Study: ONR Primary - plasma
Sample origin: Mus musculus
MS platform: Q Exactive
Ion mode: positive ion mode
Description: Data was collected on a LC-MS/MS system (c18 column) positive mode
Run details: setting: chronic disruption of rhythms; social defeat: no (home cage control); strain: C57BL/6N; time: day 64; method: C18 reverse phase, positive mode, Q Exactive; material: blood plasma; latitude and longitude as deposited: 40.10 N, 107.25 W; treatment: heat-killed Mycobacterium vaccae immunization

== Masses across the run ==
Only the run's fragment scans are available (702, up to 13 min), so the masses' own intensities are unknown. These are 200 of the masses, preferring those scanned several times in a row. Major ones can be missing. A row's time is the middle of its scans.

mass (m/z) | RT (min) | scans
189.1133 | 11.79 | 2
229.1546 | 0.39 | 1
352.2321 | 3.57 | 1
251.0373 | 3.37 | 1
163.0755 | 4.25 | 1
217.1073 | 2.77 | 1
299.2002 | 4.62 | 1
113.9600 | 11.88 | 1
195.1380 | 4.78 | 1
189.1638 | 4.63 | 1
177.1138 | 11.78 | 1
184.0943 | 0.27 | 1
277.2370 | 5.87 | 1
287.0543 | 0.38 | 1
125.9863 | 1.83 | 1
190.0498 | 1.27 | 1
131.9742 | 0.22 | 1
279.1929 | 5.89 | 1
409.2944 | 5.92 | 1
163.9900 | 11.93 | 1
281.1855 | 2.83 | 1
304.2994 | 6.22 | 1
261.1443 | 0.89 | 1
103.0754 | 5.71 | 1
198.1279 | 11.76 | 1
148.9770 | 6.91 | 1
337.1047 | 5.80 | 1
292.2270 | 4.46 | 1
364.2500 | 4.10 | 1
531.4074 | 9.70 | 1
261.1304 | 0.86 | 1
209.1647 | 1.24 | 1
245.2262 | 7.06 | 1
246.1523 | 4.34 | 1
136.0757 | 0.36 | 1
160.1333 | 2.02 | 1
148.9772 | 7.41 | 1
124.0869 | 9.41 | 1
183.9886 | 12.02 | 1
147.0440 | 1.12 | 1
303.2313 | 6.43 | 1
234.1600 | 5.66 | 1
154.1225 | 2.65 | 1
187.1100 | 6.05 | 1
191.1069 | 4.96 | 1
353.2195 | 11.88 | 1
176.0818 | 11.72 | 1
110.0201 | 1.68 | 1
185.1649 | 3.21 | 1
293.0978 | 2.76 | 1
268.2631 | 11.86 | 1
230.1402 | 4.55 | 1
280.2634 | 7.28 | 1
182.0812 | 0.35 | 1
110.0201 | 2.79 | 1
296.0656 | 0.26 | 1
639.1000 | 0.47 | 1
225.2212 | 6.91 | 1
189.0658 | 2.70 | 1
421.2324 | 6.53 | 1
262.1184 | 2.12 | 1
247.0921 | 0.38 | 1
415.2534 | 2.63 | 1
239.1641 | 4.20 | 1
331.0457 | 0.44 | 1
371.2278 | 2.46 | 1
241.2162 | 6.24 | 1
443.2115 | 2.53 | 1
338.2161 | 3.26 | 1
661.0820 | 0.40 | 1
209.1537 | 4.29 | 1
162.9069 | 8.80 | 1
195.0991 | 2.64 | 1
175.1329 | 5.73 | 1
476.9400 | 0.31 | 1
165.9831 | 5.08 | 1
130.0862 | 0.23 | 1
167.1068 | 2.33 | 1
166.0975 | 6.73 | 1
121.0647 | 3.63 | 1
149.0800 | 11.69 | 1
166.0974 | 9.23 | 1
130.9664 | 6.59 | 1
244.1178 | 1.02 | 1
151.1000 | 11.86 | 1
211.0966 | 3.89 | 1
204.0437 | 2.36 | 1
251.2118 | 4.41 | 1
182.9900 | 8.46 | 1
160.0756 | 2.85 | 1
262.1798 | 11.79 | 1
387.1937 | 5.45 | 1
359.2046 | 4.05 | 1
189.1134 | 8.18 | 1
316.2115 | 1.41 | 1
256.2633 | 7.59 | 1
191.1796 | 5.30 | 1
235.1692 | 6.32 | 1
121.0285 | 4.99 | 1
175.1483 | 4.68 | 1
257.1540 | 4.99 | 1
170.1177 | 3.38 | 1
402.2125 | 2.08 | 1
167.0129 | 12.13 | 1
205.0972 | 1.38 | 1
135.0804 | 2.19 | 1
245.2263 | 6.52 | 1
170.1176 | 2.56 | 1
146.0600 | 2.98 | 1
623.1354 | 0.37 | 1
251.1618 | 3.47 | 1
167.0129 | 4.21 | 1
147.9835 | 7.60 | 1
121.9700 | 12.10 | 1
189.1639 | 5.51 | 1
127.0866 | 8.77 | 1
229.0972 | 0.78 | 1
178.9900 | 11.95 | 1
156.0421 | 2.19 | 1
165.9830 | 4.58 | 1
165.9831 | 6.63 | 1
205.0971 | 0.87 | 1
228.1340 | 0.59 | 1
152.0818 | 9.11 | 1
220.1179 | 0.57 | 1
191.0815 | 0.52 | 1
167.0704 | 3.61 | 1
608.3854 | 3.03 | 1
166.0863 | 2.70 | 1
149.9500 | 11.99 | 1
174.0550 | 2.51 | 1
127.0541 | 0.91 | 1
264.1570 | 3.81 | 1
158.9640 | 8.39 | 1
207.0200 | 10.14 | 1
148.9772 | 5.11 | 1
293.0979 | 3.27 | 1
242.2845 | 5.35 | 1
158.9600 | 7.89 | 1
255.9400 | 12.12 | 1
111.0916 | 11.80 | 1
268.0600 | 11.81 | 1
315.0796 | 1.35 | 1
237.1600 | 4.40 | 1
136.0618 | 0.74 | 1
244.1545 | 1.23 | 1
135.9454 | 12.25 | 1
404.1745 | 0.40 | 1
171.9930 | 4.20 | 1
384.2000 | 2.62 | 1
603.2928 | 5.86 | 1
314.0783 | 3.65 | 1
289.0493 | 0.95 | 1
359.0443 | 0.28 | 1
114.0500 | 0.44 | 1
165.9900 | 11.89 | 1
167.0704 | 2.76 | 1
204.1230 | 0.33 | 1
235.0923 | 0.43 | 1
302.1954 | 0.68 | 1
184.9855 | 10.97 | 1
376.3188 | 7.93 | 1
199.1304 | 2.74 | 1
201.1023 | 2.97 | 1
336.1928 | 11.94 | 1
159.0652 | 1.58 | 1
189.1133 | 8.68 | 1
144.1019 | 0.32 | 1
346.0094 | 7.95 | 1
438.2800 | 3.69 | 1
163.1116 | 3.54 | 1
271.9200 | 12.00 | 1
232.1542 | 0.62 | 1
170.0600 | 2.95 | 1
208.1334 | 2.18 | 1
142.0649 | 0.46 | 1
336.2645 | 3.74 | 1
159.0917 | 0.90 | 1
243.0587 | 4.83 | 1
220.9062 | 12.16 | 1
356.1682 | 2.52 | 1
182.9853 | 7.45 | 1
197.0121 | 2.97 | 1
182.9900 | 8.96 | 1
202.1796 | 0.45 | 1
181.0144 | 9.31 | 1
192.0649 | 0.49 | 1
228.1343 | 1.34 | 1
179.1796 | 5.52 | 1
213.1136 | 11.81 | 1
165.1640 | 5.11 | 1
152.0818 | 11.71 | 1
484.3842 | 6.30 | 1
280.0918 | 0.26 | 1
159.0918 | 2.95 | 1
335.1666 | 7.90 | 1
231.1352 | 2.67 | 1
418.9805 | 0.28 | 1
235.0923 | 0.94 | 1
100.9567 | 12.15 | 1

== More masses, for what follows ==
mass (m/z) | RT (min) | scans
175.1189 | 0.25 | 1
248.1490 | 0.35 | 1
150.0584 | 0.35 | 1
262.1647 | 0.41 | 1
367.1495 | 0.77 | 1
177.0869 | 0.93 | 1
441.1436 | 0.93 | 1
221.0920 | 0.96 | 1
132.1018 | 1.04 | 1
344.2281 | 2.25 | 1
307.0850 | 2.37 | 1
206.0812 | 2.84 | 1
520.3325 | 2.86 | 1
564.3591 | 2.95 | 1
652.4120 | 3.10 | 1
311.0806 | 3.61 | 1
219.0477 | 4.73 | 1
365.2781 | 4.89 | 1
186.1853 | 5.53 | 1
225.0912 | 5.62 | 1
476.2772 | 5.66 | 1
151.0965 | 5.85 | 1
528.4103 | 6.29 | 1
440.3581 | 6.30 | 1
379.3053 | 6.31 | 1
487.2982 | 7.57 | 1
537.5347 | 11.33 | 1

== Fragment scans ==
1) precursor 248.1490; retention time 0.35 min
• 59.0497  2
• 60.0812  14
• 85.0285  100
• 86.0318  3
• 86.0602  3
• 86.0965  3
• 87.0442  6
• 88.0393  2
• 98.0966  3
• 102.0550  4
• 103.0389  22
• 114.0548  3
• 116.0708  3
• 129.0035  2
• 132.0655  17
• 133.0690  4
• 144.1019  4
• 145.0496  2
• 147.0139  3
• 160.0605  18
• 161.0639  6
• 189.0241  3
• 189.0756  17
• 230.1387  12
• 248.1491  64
[M+H]+ of CAR 4:0;O, C11H21NO5 (rule-based lipid annotation).
Fragment ions: 248.1491 = C11H22NO5+ (precursor); 230.1387 = C11H20NO4+ loss of H2O; 189.0756 = C8H13O5+ loss of C3H9N; 160.0605 = C6H10NO4+ loss of C5H12O; 132.0655 = C5H10NO3+; 103.0389 = C4H7O3+; 102.0550 = C4H8NO2+; 87.0442 = C4H7O2+; 85.0285 = C4H5O2+; 60.0812 = C3H10N+

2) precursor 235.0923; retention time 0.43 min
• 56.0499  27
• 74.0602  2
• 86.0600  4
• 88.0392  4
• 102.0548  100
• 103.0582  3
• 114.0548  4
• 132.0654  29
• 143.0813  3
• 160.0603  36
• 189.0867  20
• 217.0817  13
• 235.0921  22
[M+H]+ of C8H14N2O6, probably Ethylenediaminetriacetic acid, O=C(O)CNCCN(CC(=O)O)CC(=O)O. Estimated probability 0.71. Class: Carboxylic acids and derivatives.
Possible structures for C8H14N2O6 [M+H]+ (probability): Ethylenediaminetriacetic acid, O=C(O)CNCCN(CC(=O)O)CC(=O)O 0.71; something else 0.29
Fragment ions: 235.0921 = C8H15N2O6+ (precursor); 217.0817 = C8H13N2O5+ loss of H2O; 189.0867 = C7H13N2O4+ loss of CH2O2; 160.0603 = C6H10NO4+ (piece *CCN(CC(=O)O)CC(=O)O); 132.0654 = C5H10NO3+; 102.0548 = C4H8NO2+ (piece *CCNCC(=O)O); 88.0392 = C3H6NO2+; 86.0600 = C4H8NO+; 56.0499 = C3H6N+

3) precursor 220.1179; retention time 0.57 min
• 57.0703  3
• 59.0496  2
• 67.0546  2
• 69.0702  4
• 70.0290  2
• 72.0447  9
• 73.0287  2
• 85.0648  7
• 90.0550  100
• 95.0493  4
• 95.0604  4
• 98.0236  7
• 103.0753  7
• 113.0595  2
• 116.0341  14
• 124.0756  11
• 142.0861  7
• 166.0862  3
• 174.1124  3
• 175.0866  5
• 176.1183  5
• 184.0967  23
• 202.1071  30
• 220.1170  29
[M+H]+, C9H17NO5, CC(C)(CO)C(O)C(=O)NCCC(=O)O, pantothenic acid [level 2].
Fragment ions: 220.1170 = C9H18NO5+ (precursor); 202.1071 = C9H16NO4+ loss of H2O; 184.0967 = C9H14NO3+ loss of 2 H2O; 174.1124 = C8H16NO3+ loss of CH2O2; 166.0862 = C9H12NO2+ loss of 3 H2O; 142.0861 = C7H12NO2+ loss of C2H6O3; 124.0756 = C7H10NO+; 116.0341 = C4H6NO3+ (piece *C(=O)NCCC(=O)O); 113.0595 = C6H9O2+; 103.0753 = C5H11O2+ (piece *C(O)C(C)(C)CO); 98.0236 = C4H4NO2+; 95.0493 = C6H7O+; 90.0550 = C3H8NO2+; 85.0648 = C5H9O+; 73.0287 = C3H5O2+; 72.0447 = C3H6NO+; 70.0290 = C3H4NO+; 69.0702 = C5H9+; 67.0546 = C5H7+; 59.0496 = C3H7O+; 57.0703 = C4H9+

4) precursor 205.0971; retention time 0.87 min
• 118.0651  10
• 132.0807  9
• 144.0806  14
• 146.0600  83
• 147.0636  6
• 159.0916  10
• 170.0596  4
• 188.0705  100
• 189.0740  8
Neutral formula C11H12N2O2 ([M+H]+); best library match Tryptophan, SMILES NC(Cc1c[nH]c2ccccc12)C(=O)O. The spectrum does not separate it from O=C(O)CNCc1c[nH]c2ccccc12.
Fragment ions: 188.0705 = C11H10NO2+ loss of NH3; 170.0596 = C11H8NO+ loss of H2O + NH3; 159.0916 = C10H11N2+ loss of CH2O2; 146.0600 = C9H8NO+ loss of C2H5NO; 144.0806 = C10H10N+ loss of CH3NO2; 132.0807 = C9H10N+ loss of C2H3NO2; 118.0651 = C8H8N+ loss of C3H5NO2

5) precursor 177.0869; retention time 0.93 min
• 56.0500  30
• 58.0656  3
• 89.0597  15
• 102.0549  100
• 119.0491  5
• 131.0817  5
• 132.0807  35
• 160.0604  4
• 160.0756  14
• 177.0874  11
[M+H]+ of C6H12N2O4, probably Ethylenediaminediacetic acid, O=C(O)CNCCNCC(=O)O. Estimated probability 0.75. Class: Carboxylic acids and derivatives.
Possible structures for C6H12N2O4 [M+H]+ (probability): Ethylenediaminediacetic acid, O=C(O)CNCCNCC(=O)O 0.75; 2-amino-4-(2-aminoacetyl)oxybutanoic acid, NCC(=O)OCCC(N)C(=O)O 0.04; something else 0.21
Fragment ions: 177.0874 = C6H13N2O4+ (precursor); 131.0817 = C5H11N2O2+ loss of CH2O2; 102.0549 = C4H8NO2+ (piece *CCNCC(=O)O); 89.0597 = C4H9O2+ loss of C2H4N2O2; 56.0500 = C3H6N+

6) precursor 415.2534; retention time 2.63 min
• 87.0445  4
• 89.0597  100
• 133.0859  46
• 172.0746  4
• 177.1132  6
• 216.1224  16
C18H38O10, seen as [M+H]+; assigned to Nonaethylene glycol, OCCOCCOCCOCCOCCOCCOCCOCCOCCO. Estimated probability 0.91. Class: Organooxygen compounds.
Possible structures for C18H38O10 [M+H]+ (probability): Nonaethylene glycol, OCCOCCOCCOCCOCCOCCOCCOCCOCCO 0.91; something else 0.09
Fragment ions: 133.0859 = C6H13O3+ (piece *CCOCCOCCO); 89.0597 = C4H9O2+ (piece *CCOCCO)

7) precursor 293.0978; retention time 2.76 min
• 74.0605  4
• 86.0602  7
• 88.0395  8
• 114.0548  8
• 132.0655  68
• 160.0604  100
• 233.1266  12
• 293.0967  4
EDTA, C10H16N2O8, [M+H]+, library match (level 2). SMILES O=C(O)CN(CCN(CC(=O)O)CC(=O)O)CC(=O)O. Class: Organic acids and derivatives / Carboxylic acids and derivatives.
Fragment ions: 293.0967 = C10H17N2O8+ (precursor); 160.0604 = C6H10NO4+ (piece *CCN(CC(=O)O)CC(=O)O); 132.0655 = C5H10NO3+; 114.0548 = C5H8NO2+; 88.0395 = C3H6NO2+; 86.0602 = C4H8NO+; 74.0605 = C3H8NO+

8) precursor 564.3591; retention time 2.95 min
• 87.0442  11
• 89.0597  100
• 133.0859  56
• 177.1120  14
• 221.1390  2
C24H50O13, [M+NH4]+: dodecaethylene glycol or an isomer (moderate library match). OCCOCCOCCOCCOCCOCCOCCOCCOCCOCCOCCOCCO. (Organic oxygen compounds / Organooxygen compounds).
Fragment ions: 221.1390 = C10H21O5+; 177.1120 = C8H17O4+; 133.0859 = C6H13O3+; 89.0597 = C4H9O2+; 87.0442 = C4H7O2+

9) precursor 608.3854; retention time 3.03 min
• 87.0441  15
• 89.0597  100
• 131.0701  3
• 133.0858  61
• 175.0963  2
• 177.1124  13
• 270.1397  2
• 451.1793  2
C26H54O14, seen as [M+NH4]+; assigned to HO-PEG13-OH, OCCOCCOCCOCCOCCOCCOCCOCCOCCOCCOCCOCCOCCO. Estimated probability 0.97.
Possible structures for C26H54O14 [M+NH4]+ (probability): HO-PEG13-OH, OCCOCCOCCOCCOCCOCCOCCOCCOCCOCCOCCOCCOCCO 0.97; something else 0.03
Fragment ions: 177.1124 = C8H17O4+ (piece *CCOCCOCCOCCO); 133.0858 = C6H13O3+ (piece *CCOCCOCCO); 89.0597 = C4H9O2+ (piece *CCOCCO); 87.0441 = C4H7O2+

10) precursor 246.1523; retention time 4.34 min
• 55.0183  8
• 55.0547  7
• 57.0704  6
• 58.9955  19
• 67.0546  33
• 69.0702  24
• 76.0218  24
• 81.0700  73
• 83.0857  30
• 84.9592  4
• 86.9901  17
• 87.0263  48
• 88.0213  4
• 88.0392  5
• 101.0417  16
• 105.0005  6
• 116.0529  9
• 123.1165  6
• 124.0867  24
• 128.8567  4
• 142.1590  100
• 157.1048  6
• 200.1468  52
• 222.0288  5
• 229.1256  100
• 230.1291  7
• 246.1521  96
[M+H]+ of C12H23NO2S, probably 2-octyl-1,3-thiazolidine-4-carboxylic acid, CCCCCCCCC1NC(C(=O)O)CS1. Estimated probability 0.70. Class: Carboxylic acids and derivatives.
Possible structures for C12H23NO2S [M+H]+ (probability): 2-octyl-1,3-thiazolidine-4-carboxylic acid, CCCCCCCCC1NC(C(=O)O)CS1 0.70; something else 0.30
Fragment ions: 246.1521 = C12H24NO2S+ (precursor); 229.1256 = C12H21O2S+ loss of NH3; 200.1468 = C11H22NS+ loss of CH2O2; 157.1048 = C9H17S+ loss of C3H7NO2; 142.1590 = C9H20N+; 123.1165 = C9H15+; 116.0529 = C5H10NS+; 105.0005 = C3H5O2S+; 101.0417 = C5H9S+; 88.0392 = C3H6NO2+; 88.0213 = C3H6NS+; 87.0263 = C4H7S+; 86.9901 = C3H3OS+; 83.0857 = C6H11+; 81.0700 = C6H9+; 76.0218 = C2H6NS+; 69.0702 = C5H9+; 67.0546 = C5H7+; 58.9955 = C2H3S+; 57.0704 = C4H9+ (piece *CCCC); 55.0547 = C4H7+; 55.0183 = C3H3O+

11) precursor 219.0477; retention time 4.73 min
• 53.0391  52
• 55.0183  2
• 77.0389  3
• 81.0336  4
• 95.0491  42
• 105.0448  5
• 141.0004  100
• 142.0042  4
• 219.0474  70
Diphenylsulfone, C12H10O2S, [M+H]+, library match (level 2). SMILES O=S(=O)(c1ccccc1)c1ccccc1.
Fragment ions: 219.0474 = C12H11O2S+ (precursor); 141.0004 = C6H5O2S+ (piece *S(=O)(=O)c1ccccc1); 95.0491 = C6H7O+; 81.0336 = C5H5O+; 77.0389 = C6H5+ phenyl; 55.0183 = C3H3O+; 53.0391 = C4H5+

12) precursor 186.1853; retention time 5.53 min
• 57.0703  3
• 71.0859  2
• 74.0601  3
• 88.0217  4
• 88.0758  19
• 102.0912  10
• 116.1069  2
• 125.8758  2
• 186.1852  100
[M+H]+ of C11H23NO; probably undecanamide, CCCCCCCCCCC(N)=O or a near isomer. Estimated probability 0.70. Class: Fatty Acyls.
Fragment ions: 186.1852 = C11H24NO+ (precursor); 116.1069 = C6H14NO+ loss of C5H10; 102.0912 = C5H12NO+ loss of C6H12; 88.0758 = C4H10NO+ loss of C7H14; 74.0601 = C3H8NO+; 71.0859 = C5H11+; 57.0703 = C4H9+

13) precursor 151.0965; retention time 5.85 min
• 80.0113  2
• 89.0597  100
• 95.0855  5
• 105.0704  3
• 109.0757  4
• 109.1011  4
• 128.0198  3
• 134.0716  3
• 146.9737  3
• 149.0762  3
[M+H]+ of C6H14O4, probably Triethylene glycol, OCCOCCOCCO. Estimated probability 0.77. Class: Organooxygen compounds.
Possible structures for C6H14O4 [M+H]+ (probability): Triethylene glycol, OCCOCCOCCO 0.77; something else 0.23
Fragment ions: 89.0597 = C4H9O2+ (piece *CCOCCO)

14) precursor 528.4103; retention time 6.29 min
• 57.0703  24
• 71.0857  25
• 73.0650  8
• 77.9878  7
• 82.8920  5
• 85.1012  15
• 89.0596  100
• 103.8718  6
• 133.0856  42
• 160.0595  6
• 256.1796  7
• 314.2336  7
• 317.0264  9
[M+NH4]+ of C26H54O9; a weak lead is CCCCCCCCCCOCCOCCOCCOCCOCCOCCOCCOCCO or something close to it. Estimated probability 0.68.
Fragment ions: 160.0595 = C6H10NO4+; 133.0856 = C6H13O3+; 89.0596 = C4H9O2+; 85.1012 = C6H13+; 73.0650 = C4H9O+; 71.0857 = C5H11+; 57.0703 = C4H9+

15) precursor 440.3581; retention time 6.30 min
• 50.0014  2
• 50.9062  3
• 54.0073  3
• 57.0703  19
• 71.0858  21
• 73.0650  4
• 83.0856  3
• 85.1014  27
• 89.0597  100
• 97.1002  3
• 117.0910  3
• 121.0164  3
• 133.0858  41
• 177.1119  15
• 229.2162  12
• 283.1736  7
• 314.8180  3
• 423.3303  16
[M+NH4]+ of C22H46O7; a weak lead is CCCCCCCCCCOCCOCCOCCOCCOCCOCCO or something close to it. Estimated probability 0.64. Class: Organooxygen compounds.
Fragment ions: 423.3303 = C22H47O7+ loss of NH3; 229.2162 = C14H29O2+; 177.1119 = C8H17O4+; 133.0858 = C6H13O3+; 89.0597 = C4H9O2+; 85.1014 = C6H13+; 73.0650 = C4H9O+; 71.0858 = C5H11+; 57.0703 = C4H9+

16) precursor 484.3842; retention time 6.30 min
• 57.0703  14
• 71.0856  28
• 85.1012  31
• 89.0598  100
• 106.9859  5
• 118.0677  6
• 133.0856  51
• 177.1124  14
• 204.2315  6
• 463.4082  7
[M+NH4]+ of C24H50O8; a weak lead is CCCCCCCCCCOCCOCCOCCOCCOCCOCCOCCO or something close to it. Estimated probability 0.69. Class: Organooxygen compounds.
Fragment ions: 177.1124 = C8H17O4+; 133.0856 = C6H13O3+; 89.0598 = C4H9O2+; 85.1012 = C6H13+; 71.0856 = C5H11+; 57.0703 = C4H9+

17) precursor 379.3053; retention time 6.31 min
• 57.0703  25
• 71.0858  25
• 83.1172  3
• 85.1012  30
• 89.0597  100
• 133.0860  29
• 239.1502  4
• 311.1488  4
[M+H]+ of C20H42O6; a weak lead is 2-[2-[2-[2-(2-decoxyethoxy)ethoxy]ethoxy]ethoxy]ethanol, CCCCCCCCCCOCCOCCOCCOCCOCCO or something close to it. Estimated probability 0.62. Class: Organooxygen compounds.
Fragment ions: 133.0860 = C6H13O3+; 89.0597 = C4H9O2+; 85.1012 = C6H13+; 71.0858 = C5H11+; 57.0703 = C4H9+

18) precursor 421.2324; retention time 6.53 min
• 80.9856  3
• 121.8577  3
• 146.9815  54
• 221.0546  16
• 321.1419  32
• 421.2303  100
[M+Na]+ of C18H39O7P; best candidate, uncertain: Tri(butoxyethyl)phosphate, CCCCOCCOP(=O)(OCCOCCCC)OCCOCCCC. Estimated probability 0.63. Class: Organic phosphoric acids and derivatives.
Possible structures for C18H39O7P [M+Na]+ (probability): Tri(butoxyethyl)phosphate, CCCCOCCOP(=O)(OCCOCCCC)OCCOCCCC 0.73; something else 0.27
Fragment ions: 421.2303 = C18H39NaO7P+ (precursor); 221.0546 = C6H15NaO5P+; 146.9815 = C2H5NaO4P+

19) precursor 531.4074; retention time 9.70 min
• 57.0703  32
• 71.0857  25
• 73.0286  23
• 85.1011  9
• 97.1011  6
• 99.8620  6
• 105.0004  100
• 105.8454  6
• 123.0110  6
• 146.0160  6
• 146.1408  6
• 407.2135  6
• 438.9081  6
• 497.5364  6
[M+H]+ of C30H58O5S; probably CCCCCCCCCCCCOC(=O)CCSCCC(=O)OCCCCCCC(O)CCCCC or a near isomer. Estimated probability 0.83. Class: Carboxylic acids and derivatives.
Fragment ions: 123.0110 = C3H7O3S+; 105.0004 = C3H5O2S+; 97.1011 = C7H13+; 85.1011 = C6H13+; 73.0286 = C3H5O2+; 71.0857 = C5H11+; 57.0703 = C4H9+

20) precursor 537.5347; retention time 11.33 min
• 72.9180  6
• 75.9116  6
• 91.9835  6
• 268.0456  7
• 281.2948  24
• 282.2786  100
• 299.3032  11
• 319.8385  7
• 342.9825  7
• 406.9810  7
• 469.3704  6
[M+H]+ of C34H68N2O2; a weak lead is N-[2-(hexadecanoylamino)ethyl]hexadecanamide, CCCCCCCCCCCCCCCC(=O)NCCNC(=O)CCCCCCCCCCCCCCC or something close to it. Estimated probability 0.53. Class: Fatty Acyls. This scan alone may not settle the call.
Fragment ions: 282.2786 = C18H36NO+; 281.2948 = C18H37N2+

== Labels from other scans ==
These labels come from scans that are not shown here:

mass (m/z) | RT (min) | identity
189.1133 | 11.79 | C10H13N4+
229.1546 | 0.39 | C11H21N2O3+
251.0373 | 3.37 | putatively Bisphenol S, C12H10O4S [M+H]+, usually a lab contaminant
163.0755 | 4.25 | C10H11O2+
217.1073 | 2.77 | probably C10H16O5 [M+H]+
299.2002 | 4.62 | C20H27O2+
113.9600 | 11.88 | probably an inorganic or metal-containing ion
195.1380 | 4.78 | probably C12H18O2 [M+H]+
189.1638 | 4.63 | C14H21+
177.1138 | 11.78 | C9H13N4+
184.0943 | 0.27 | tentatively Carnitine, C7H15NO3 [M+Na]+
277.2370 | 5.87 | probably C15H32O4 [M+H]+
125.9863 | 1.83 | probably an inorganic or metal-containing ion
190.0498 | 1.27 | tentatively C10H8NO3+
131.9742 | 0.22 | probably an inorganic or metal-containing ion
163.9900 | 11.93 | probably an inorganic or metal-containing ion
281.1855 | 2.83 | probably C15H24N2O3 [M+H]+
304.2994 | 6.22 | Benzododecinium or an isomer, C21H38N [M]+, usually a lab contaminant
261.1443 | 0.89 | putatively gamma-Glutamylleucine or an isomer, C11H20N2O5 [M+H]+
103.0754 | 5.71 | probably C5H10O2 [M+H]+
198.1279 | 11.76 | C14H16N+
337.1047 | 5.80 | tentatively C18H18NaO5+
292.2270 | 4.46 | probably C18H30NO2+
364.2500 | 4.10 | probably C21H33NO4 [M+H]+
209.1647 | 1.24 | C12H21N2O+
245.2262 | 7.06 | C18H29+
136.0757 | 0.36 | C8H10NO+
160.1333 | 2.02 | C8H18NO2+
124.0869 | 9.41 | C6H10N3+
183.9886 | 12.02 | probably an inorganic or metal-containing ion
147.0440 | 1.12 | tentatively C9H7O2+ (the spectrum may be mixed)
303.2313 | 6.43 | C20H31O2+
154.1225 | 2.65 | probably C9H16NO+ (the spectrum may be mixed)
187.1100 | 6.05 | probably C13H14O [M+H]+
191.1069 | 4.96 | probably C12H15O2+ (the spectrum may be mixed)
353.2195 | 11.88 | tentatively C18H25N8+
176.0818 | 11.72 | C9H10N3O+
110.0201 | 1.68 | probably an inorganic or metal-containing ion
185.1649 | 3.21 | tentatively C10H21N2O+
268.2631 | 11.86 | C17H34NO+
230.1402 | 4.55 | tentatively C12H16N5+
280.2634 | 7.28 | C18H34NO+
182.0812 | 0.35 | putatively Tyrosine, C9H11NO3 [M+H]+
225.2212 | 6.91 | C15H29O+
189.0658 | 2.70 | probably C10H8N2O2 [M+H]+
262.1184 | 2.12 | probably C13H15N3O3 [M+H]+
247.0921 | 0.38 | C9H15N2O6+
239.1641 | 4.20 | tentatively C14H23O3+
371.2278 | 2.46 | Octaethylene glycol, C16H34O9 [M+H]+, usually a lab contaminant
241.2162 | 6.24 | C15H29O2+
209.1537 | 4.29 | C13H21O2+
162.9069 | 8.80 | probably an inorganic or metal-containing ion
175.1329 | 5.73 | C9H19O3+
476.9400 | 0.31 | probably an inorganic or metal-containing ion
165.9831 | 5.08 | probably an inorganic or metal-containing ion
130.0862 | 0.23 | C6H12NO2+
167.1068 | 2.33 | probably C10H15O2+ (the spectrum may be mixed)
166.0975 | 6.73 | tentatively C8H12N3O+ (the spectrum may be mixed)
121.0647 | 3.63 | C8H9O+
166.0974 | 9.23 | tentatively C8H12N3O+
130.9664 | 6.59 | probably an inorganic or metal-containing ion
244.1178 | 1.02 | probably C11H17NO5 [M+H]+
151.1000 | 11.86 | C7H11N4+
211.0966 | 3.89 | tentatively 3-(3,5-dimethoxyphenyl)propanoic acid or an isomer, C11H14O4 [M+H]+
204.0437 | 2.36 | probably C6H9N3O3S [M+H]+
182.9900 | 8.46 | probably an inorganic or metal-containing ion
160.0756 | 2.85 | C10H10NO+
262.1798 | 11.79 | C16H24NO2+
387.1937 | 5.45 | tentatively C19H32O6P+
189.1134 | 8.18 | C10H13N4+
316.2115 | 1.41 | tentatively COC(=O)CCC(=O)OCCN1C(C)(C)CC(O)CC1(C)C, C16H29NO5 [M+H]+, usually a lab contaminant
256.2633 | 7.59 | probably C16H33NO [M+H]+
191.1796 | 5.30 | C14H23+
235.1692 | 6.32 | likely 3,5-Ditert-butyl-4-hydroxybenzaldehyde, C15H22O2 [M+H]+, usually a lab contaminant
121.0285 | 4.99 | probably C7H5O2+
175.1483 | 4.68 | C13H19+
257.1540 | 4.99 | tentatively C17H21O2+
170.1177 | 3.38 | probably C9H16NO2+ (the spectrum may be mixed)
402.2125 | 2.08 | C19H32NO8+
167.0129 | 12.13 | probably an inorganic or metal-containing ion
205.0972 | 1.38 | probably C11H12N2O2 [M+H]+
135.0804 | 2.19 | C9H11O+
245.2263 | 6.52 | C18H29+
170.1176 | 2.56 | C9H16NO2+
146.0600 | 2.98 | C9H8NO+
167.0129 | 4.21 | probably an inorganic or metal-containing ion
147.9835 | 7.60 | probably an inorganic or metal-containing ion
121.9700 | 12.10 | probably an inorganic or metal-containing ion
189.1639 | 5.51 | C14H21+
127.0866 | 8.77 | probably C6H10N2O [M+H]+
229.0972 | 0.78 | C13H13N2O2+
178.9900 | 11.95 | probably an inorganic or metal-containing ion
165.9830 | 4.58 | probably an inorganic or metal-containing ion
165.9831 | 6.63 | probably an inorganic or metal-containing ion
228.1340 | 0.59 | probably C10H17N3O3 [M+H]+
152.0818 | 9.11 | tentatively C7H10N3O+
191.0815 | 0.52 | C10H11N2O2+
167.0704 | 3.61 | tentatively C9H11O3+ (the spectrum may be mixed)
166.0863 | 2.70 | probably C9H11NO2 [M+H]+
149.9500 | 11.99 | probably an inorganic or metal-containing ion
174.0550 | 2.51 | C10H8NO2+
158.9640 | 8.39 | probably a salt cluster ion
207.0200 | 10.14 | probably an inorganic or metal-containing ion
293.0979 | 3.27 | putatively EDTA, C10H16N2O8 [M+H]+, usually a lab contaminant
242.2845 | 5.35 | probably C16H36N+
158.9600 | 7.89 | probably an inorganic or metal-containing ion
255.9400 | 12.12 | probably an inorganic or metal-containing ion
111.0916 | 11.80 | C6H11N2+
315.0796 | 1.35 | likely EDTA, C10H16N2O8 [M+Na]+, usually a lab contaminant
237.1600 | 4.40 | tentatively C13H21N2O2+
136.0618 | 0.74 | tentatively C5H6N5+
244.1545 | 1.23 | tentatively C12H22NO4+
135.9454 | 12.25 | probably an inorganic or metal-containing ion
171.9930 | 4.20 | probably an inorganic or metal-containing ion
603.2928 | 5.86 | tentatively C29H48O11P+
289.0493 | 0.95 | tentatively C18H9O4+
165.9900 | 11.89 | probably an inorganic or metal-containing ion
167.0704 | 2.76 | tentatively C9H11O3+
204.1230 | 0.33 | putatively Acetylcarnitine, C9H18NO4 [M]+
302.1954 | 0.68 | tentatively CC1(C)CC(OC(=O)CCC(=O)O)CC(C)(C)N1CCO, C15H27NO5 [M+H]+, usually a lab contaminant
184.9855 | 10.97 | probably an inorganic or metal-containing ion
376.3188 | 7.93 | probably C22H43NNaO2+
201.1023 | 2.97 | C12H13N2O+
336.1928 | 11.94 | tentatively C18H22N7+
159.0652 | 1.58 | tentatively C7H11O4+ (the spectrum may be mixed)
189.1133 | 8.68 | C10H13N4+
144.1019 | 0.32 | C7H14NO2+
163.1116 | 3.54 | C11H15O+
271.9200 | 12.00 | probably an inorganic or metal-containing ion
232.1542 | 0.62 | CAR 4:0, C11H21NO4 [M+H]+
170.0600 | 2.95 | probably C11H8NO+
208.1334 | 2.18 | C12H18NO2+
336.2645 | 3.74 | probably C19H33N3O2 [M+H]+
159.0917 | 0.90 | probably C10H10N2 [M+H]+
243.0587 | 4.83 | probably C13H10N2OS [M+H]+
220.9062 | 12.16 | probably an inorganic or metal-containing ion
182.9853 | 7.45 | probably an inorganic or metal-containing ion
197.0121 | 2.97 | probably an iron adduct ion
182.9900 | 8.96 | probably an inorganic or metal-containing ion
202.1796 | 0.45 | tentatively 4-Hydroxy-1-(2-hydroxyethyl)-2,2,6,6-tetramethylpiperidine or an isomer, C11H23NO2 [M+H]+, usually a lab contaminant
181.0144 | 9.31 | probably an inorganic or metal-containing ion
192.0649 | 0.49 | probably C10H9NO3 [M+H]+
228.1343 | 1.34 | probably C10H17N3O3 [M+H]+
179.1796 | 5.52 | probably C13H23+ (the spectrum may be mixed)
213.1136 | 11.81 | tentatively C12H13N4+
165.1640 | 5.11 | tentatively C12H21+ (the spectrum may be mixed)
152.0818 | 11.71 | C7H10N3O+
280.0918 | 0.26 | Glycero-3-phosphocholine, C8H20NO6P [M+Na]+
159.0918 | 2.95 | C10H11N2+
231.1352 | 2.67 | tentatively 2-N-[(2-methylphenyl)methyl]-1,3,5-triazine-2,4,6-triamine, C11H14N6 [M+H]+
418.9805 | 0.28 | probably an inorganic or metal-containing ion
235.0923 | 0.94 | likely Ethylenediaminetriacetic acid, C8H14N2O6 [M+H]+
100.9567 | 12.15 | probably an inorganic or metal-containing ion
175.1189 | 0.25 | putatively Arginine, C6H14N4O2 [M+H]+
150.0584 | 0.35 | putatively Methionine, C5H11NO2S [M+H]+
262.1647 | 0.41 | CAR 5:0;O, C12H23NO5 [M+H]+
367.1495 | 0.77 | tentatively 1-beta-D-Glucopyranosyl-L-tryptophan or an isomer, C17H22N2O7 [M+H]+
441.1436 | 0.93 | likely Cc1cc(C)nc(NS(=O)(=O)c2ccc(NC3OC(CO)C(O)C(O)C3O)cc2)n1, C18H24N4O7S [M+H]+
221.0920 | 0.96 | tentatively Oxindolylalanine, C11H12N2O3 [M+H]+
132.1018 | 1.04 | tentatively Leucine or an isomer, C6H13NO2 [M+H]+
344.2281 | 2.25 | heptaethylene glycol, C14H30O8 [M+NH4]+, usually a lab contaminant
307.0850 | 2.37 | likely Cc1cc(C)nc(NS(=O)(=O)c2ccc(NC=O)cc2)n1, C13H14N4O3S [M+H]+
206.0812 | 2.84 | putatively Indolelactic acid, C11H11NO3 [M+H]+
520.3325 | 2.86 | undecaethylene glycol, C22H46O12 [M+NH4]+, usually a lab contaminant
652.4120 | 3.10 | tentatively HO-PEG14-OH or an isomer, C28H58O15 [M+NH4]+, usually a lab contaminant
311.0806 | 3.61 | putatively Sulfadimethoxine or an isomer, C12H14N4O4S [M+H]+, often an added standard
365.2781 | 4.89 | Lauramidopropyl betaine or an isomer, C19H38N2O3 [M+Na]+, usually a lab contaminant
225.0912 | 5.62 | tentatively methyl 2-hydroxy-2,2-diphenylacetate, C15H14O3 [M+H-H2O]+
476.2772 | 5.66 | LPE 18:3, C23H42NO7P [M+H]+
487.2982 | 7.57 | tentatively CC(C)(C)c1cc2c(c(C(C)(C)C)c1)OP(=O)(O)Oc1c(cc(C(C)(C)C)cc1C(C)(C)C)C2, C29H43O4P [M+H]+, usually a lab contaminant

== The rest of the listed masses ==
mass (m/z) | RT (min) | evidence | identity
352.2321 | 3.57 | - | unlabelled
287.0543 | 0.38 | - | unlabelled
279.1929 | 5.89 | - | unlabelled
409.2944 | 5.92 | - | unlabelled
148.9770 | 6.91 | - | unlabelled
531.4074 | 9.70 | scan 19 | likely CCCCCCCCCCCCOC(=O)CCSCCC(=O)OCCCCCCC(O)CCCCC or an isomer, C30H58O5S [M+H]+, usually a lab contaminant
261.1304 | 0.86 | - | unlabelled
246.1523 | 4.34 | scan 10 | likely 2-octyl-1,3-thiazolidine-4-carboxylic acid, C12H23NO2S [M+H]+
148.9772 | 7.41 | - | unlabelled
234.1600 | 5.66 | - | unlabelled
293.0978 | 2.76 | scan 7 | putatively EDTA, C10H16N2O8 [M+H]+, usually a lab contaminant
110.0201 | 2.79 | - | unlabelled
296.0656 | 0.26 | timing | probably [M+K]+ of the molecule that gives 280.0918 (Glycero-3-phosphocholine)
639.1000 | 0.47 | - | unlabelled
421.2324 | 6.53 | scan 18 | tentatively Tri(butoxyethyl)phosphate, C18H39O7P [M+Na]+, usually a lab contaminant
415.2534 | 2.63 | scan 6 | Nonaethylene glycol, C18H38O10 [M+H]+, usually a lab contaminant
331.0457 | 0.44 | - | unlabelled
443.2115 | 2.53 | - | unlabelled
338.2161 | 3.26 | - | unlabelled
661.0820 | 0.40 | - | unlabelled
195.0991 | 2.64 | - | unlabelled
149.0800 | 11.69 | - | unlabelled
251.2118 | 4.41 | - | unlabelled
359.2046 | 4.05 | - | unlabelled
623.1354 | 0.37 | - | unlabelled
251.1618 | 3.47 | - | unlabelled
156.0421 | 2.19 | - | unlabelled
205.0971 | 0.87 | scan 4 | putatively Tryptophan or an isomer, C11H12N2O2 [M+H]+
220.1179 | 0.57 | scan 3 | putatively pantothenic acid, C9H17NO5 [M+H]+
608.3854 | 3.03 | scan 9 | HO-PEG13-OH, C26H54O14 [M+NH4]+, usually a lab contaminant
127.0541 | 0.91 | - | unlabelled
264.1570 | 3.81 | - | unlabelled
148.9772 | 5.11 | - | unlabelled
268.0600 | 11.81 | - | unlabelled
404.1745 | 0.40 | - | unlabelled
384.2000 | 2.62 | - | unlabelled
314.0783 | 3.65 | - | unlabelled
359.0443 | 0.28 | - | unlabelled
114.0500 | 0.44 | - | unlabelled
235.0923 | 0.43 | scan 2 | likely Ethylenediaminetriacetic acid, C8H14N2O6 [M+H]+
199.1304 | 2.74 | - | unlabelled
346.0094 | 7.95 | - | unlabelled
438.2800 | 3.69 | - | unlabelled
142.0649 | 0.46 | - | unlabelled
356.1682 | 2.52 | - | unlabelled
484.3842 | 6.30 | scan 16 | tentatively CCCCCCCCCCOCCOCCOCCOCCOCCOCCOCCO or an isomer, C24H50O8 [M+NH4]+, usually a lab contaminant
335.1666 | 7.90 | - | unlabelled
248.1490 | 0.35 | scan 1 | CAR 4:0;O, C11H21NO5 [M+H]+
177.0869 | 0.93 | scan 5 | likely Ethylenediaminediacetic acid, C6H12N2O4 [M+H]+
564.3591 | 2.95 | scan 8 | tentatively dodecaethylene glycol or an isomer, C24H50O13 [M+NH4]+, usually a lab contaminant
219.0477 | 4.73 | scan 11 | putatively Diphenylsulfone, C12H10O2S [M+H]+, usually a lab contaminant
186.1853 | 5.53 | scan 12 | likely undecanamide or an isomer, C11H23NO [M+H]+
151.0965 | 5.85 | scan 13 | likely Triethylene glycol, C6H14O4 [M+H]+, usually a lab contaminant
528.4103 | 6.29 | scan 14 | tentatively CCCCCCCCCCOCCOCCOCCOCCOCCOCCOCCOCCO or an isomer, C26H54O9 [M+NH4]+, usually a lab contaminant
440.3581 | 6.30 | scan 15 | tentatively CCCCCCCCCCOCCOCCOCCOCCOCCOCCO or an isomer, C22H46O7 [M+NH4]+, usually a lab contaminant
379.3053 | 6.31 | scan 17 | tentatively 2-[2-[2-[2-(2-decoxyethoxy)ethoxy]ethoxy]ethoxy]ethanol or an isomer, C20H42O6 [M+H]+, usually a lab contaminant
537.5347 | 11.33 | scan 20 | tentatively N-[2-(hexadecanoylamino)ethyl]hexadecanamide or an isomer, C34H68N2O2 [M+H]+, usually a lab contaminant

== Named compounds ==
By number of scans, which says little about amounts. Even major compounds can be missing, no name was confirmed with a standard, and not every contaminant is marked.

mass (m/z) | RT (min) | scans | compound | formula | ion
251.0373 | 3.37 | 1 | putatively Bisphenol S, usually a lab contaminant | C12H10O4S | [M+H]+
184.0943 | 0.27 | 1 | tentatively Carnitine | C7H15NO3 | [M+Na]+
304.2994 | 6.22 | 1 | Benzododecinium or an isomer, usually a lab contaminant | C21H38N | [M]+
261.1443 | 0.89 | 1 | putatively gamma-Glutamylleucine or an isomer | C11H20N2O5 | [M+H]+
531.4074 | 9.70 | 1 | likely CCCCCCCCCCCCOC(=O)CCSCCC(=O)OCCCCCCC(O)CCCCC or an isomer, usually a lab contaminant | C30H58O5S | [M+H]+
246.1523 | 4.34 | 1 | likely 2-octyl-1,3-thiazolidine-4-carboxylic acid | C12H23NO2S | [M+H]+
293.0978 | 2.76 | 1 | putatively EDTA, usually a lab contaminant | C10H16N2O8 | [M+H]+
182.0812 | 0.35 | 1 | putatively Tyrosine | C9H11NO3 | [M+H]+
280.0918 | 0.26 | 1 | Glycero-3-phosphocholine | C8H20NO6P | [M+Na]+
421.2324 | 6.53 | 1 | tentatively Tri(butoxyethyl)phosphate, usually a lab contaminant | C18H39O7P | [M+Na]+
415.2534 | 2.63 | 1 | Nonaethylene glycol, usually a lab contaminant | C18H38O10 | [M+H]+
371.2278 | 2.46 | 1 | Octaethylene glycol, usually a lab contaminant | C16H34O9 | [M+H]+
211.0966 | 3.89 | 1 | tentatively 3-(3,5-dimethoxyphenyl)propanoic acid or an isomer | C11H14O4 | [M+H]+
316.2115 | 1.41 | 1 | tentatively COC(=O)CCC(=O)OCCN1C(C)(C)CC(O)CC1(C)C, usually a lab contaminant | C16H29NO5 | [M+H]+
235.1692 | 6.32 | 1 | likely 3,5-Ditert-butyl-4-hydroxybenzaldehyde, usually a lab contaminant | C15H22O2 | [M+H]+
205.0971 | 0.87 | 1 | putatively Tryptophan or an isomer | C11H12N2O2 | [M+H]+
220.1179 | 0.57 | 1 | putatively pantothenic acid | C9H17NO5 | [M+H]+
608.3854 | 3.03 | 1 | HO-PEG13-OH, usually a lab contaminant | C26H54O14 | [M+NH4]+
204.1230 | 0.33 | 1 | putatively Acetylcarnitine | C9H18NO4 | [M]+
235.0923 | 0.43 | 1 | likely Ethylenediaminetriacetic acid | C8H14N2O6 | [M+H]+
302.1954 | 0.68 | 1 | tentatively CC1(C)CC(OC(=O)CCC(=O)O)CC(C)(C)N1CCO, usually a lab contaminant | C15H27NO5 | [M+H]+
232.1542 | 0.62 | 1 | CAR 4:0 | C11H21NO4 | [M+H]+
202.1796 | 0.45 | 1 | tentatively 4-Hydroxy-1-(2-hydroxyethyl)-2,2,6,6-tetramethylpiperidine or an isomer, usually a lab contaminant | C11H23NO2 | [M+H]+
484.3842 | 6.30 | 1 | tentatively CCCCCCCCCCOCCOCCOCCOCCOCCOCCOCCO or an isomer, usually a lab contaminant | C24H50O8 | [M+NH4]+
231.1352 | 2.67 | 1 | tentatively 2-N-[(2-methylphenyl)methyl]-1,3,5-triazine-2,4,6-triamine | C11H14N6 | [M+H]+
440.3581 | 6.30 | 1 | tentatively CCCCCCCCCCOCCOCCOCCOCCOCCOCCO or an isomer, usually a lab contaminant | C22H46O7 | [M+NH4]+
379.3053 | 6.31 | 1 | tentatively 2-[2-[2-[2-(2-decoxyethoxy)ethoxy]ethoxy]ethoxy]ethanol or an isomer, usually a lab contaminant | C20H42O6 | [M+H]+
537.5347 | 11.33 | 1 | tentatively N-[2-(hexadecanoylamino)ethyl]hexadecanamide or an isomer, usually a lab contaminant | C34H68N2O2 | [M+H]+
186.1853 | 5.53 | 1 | likely undecanamide or an isomer | C11H23NO | [M+H]+
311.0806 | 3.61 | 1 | putatively Sulfadimethoxine or an isomer, often an added standard | C12H14N4O4S | [M+H]+
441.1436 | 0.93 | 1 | likely Cc1cc(C)nc(NS(=O)(=O)c2ccc(NC3OC(CO)C(O)C(O)C3O)cc2)n1 | C18H24N4O7S | [M+H]+
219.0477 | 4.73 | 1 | putatively Diphenylsulfone, usually a lab contaminant | C12H10O2S | [M+H]+
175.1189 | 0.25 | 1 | putatively Arginine | C6H14N4O2 | [M+H]+
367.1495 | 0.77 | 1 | tentatively 1-beta-D-Glucopyranosyl-L-tryptophan or an isomer | C17H22N2O7 | [M+H]+
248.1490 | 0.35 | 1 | CAR 4:0;O | C11H21NO5 | [M+H]+
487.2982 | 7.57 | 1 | tentatively CC(C)(C)c1cc2c(c(C(C)(C)C)c1)OP(=O)(O)Oc1c(cc(C(C)(C)C)cc1C(C)(C)C)C2, usually a lab contaminant | C29H43O4P | [M+H]+
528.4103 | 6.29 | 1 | tentatively CCCCCCCCCCOCCOCCOCCOCCOCCOCCOCCOCCO or an isomer, usually a lab contaminant | C26H54O9 | [M+NH4]+
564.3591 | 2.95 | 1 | tentatively dodecaethylene glycol or an isomer, usually a lab contaminant | C24H50O13 | [M+NH4]+
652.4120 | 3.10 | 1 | tentatively HO-PEG14-OH or an isomer, usually a lab contaminant | C28H58O15 | [M+NH4]+
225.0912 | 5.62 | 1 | tentatively methyl 2-hydroxy-2,2-diphenylacetate | C15H14O3 | [M+H-H2O]+
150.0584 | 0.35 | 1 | putatively Methionine | C5H11NO2S | [M+H]+
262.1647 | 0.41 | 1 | CAR 5:0;O | C12H23NO5 | [M+H]+
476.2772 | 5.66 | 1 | LPE 18:3 | C23H42NO7P | [M+H]+
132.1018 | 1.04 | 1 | tentatively Leucine or an isomer | C6H13NO2 | [M+H]+
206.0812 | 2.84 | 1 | putatively Indolelactic acid | C11H11NO3 | [M+H]+
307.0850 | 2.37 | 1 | likely Cc1cc(C)nc(NS(=O)(=O)c2ccc(NC=O)cc2)n1 | C13H14N4O3S | [M+H]+
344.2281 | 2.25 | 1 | heptaethylene glycol, usually a lab contaminant | C14H30O8 | [M+NH4]+
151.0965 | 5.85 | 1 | likely Triethylene glycol, usually a lab contaminant | C6H14O4 | [M+H]+
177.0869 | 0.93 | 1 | likely Ethylenediaminediacetic acid | C6H12N2O4 | [M+H]+
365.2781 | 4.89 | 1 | Lauramidopropyl betaine or an isomer, usually a lab contaminant | C19H38N2O3 | [M+Na]+
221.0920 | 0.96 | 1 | tentatively Oxindolylalanine | C11H12N2O3 | [M+H]+
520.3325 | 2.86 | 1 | undecaethylene glycol, usually a lab contaminant | C22H46O12 | [M+NH4]+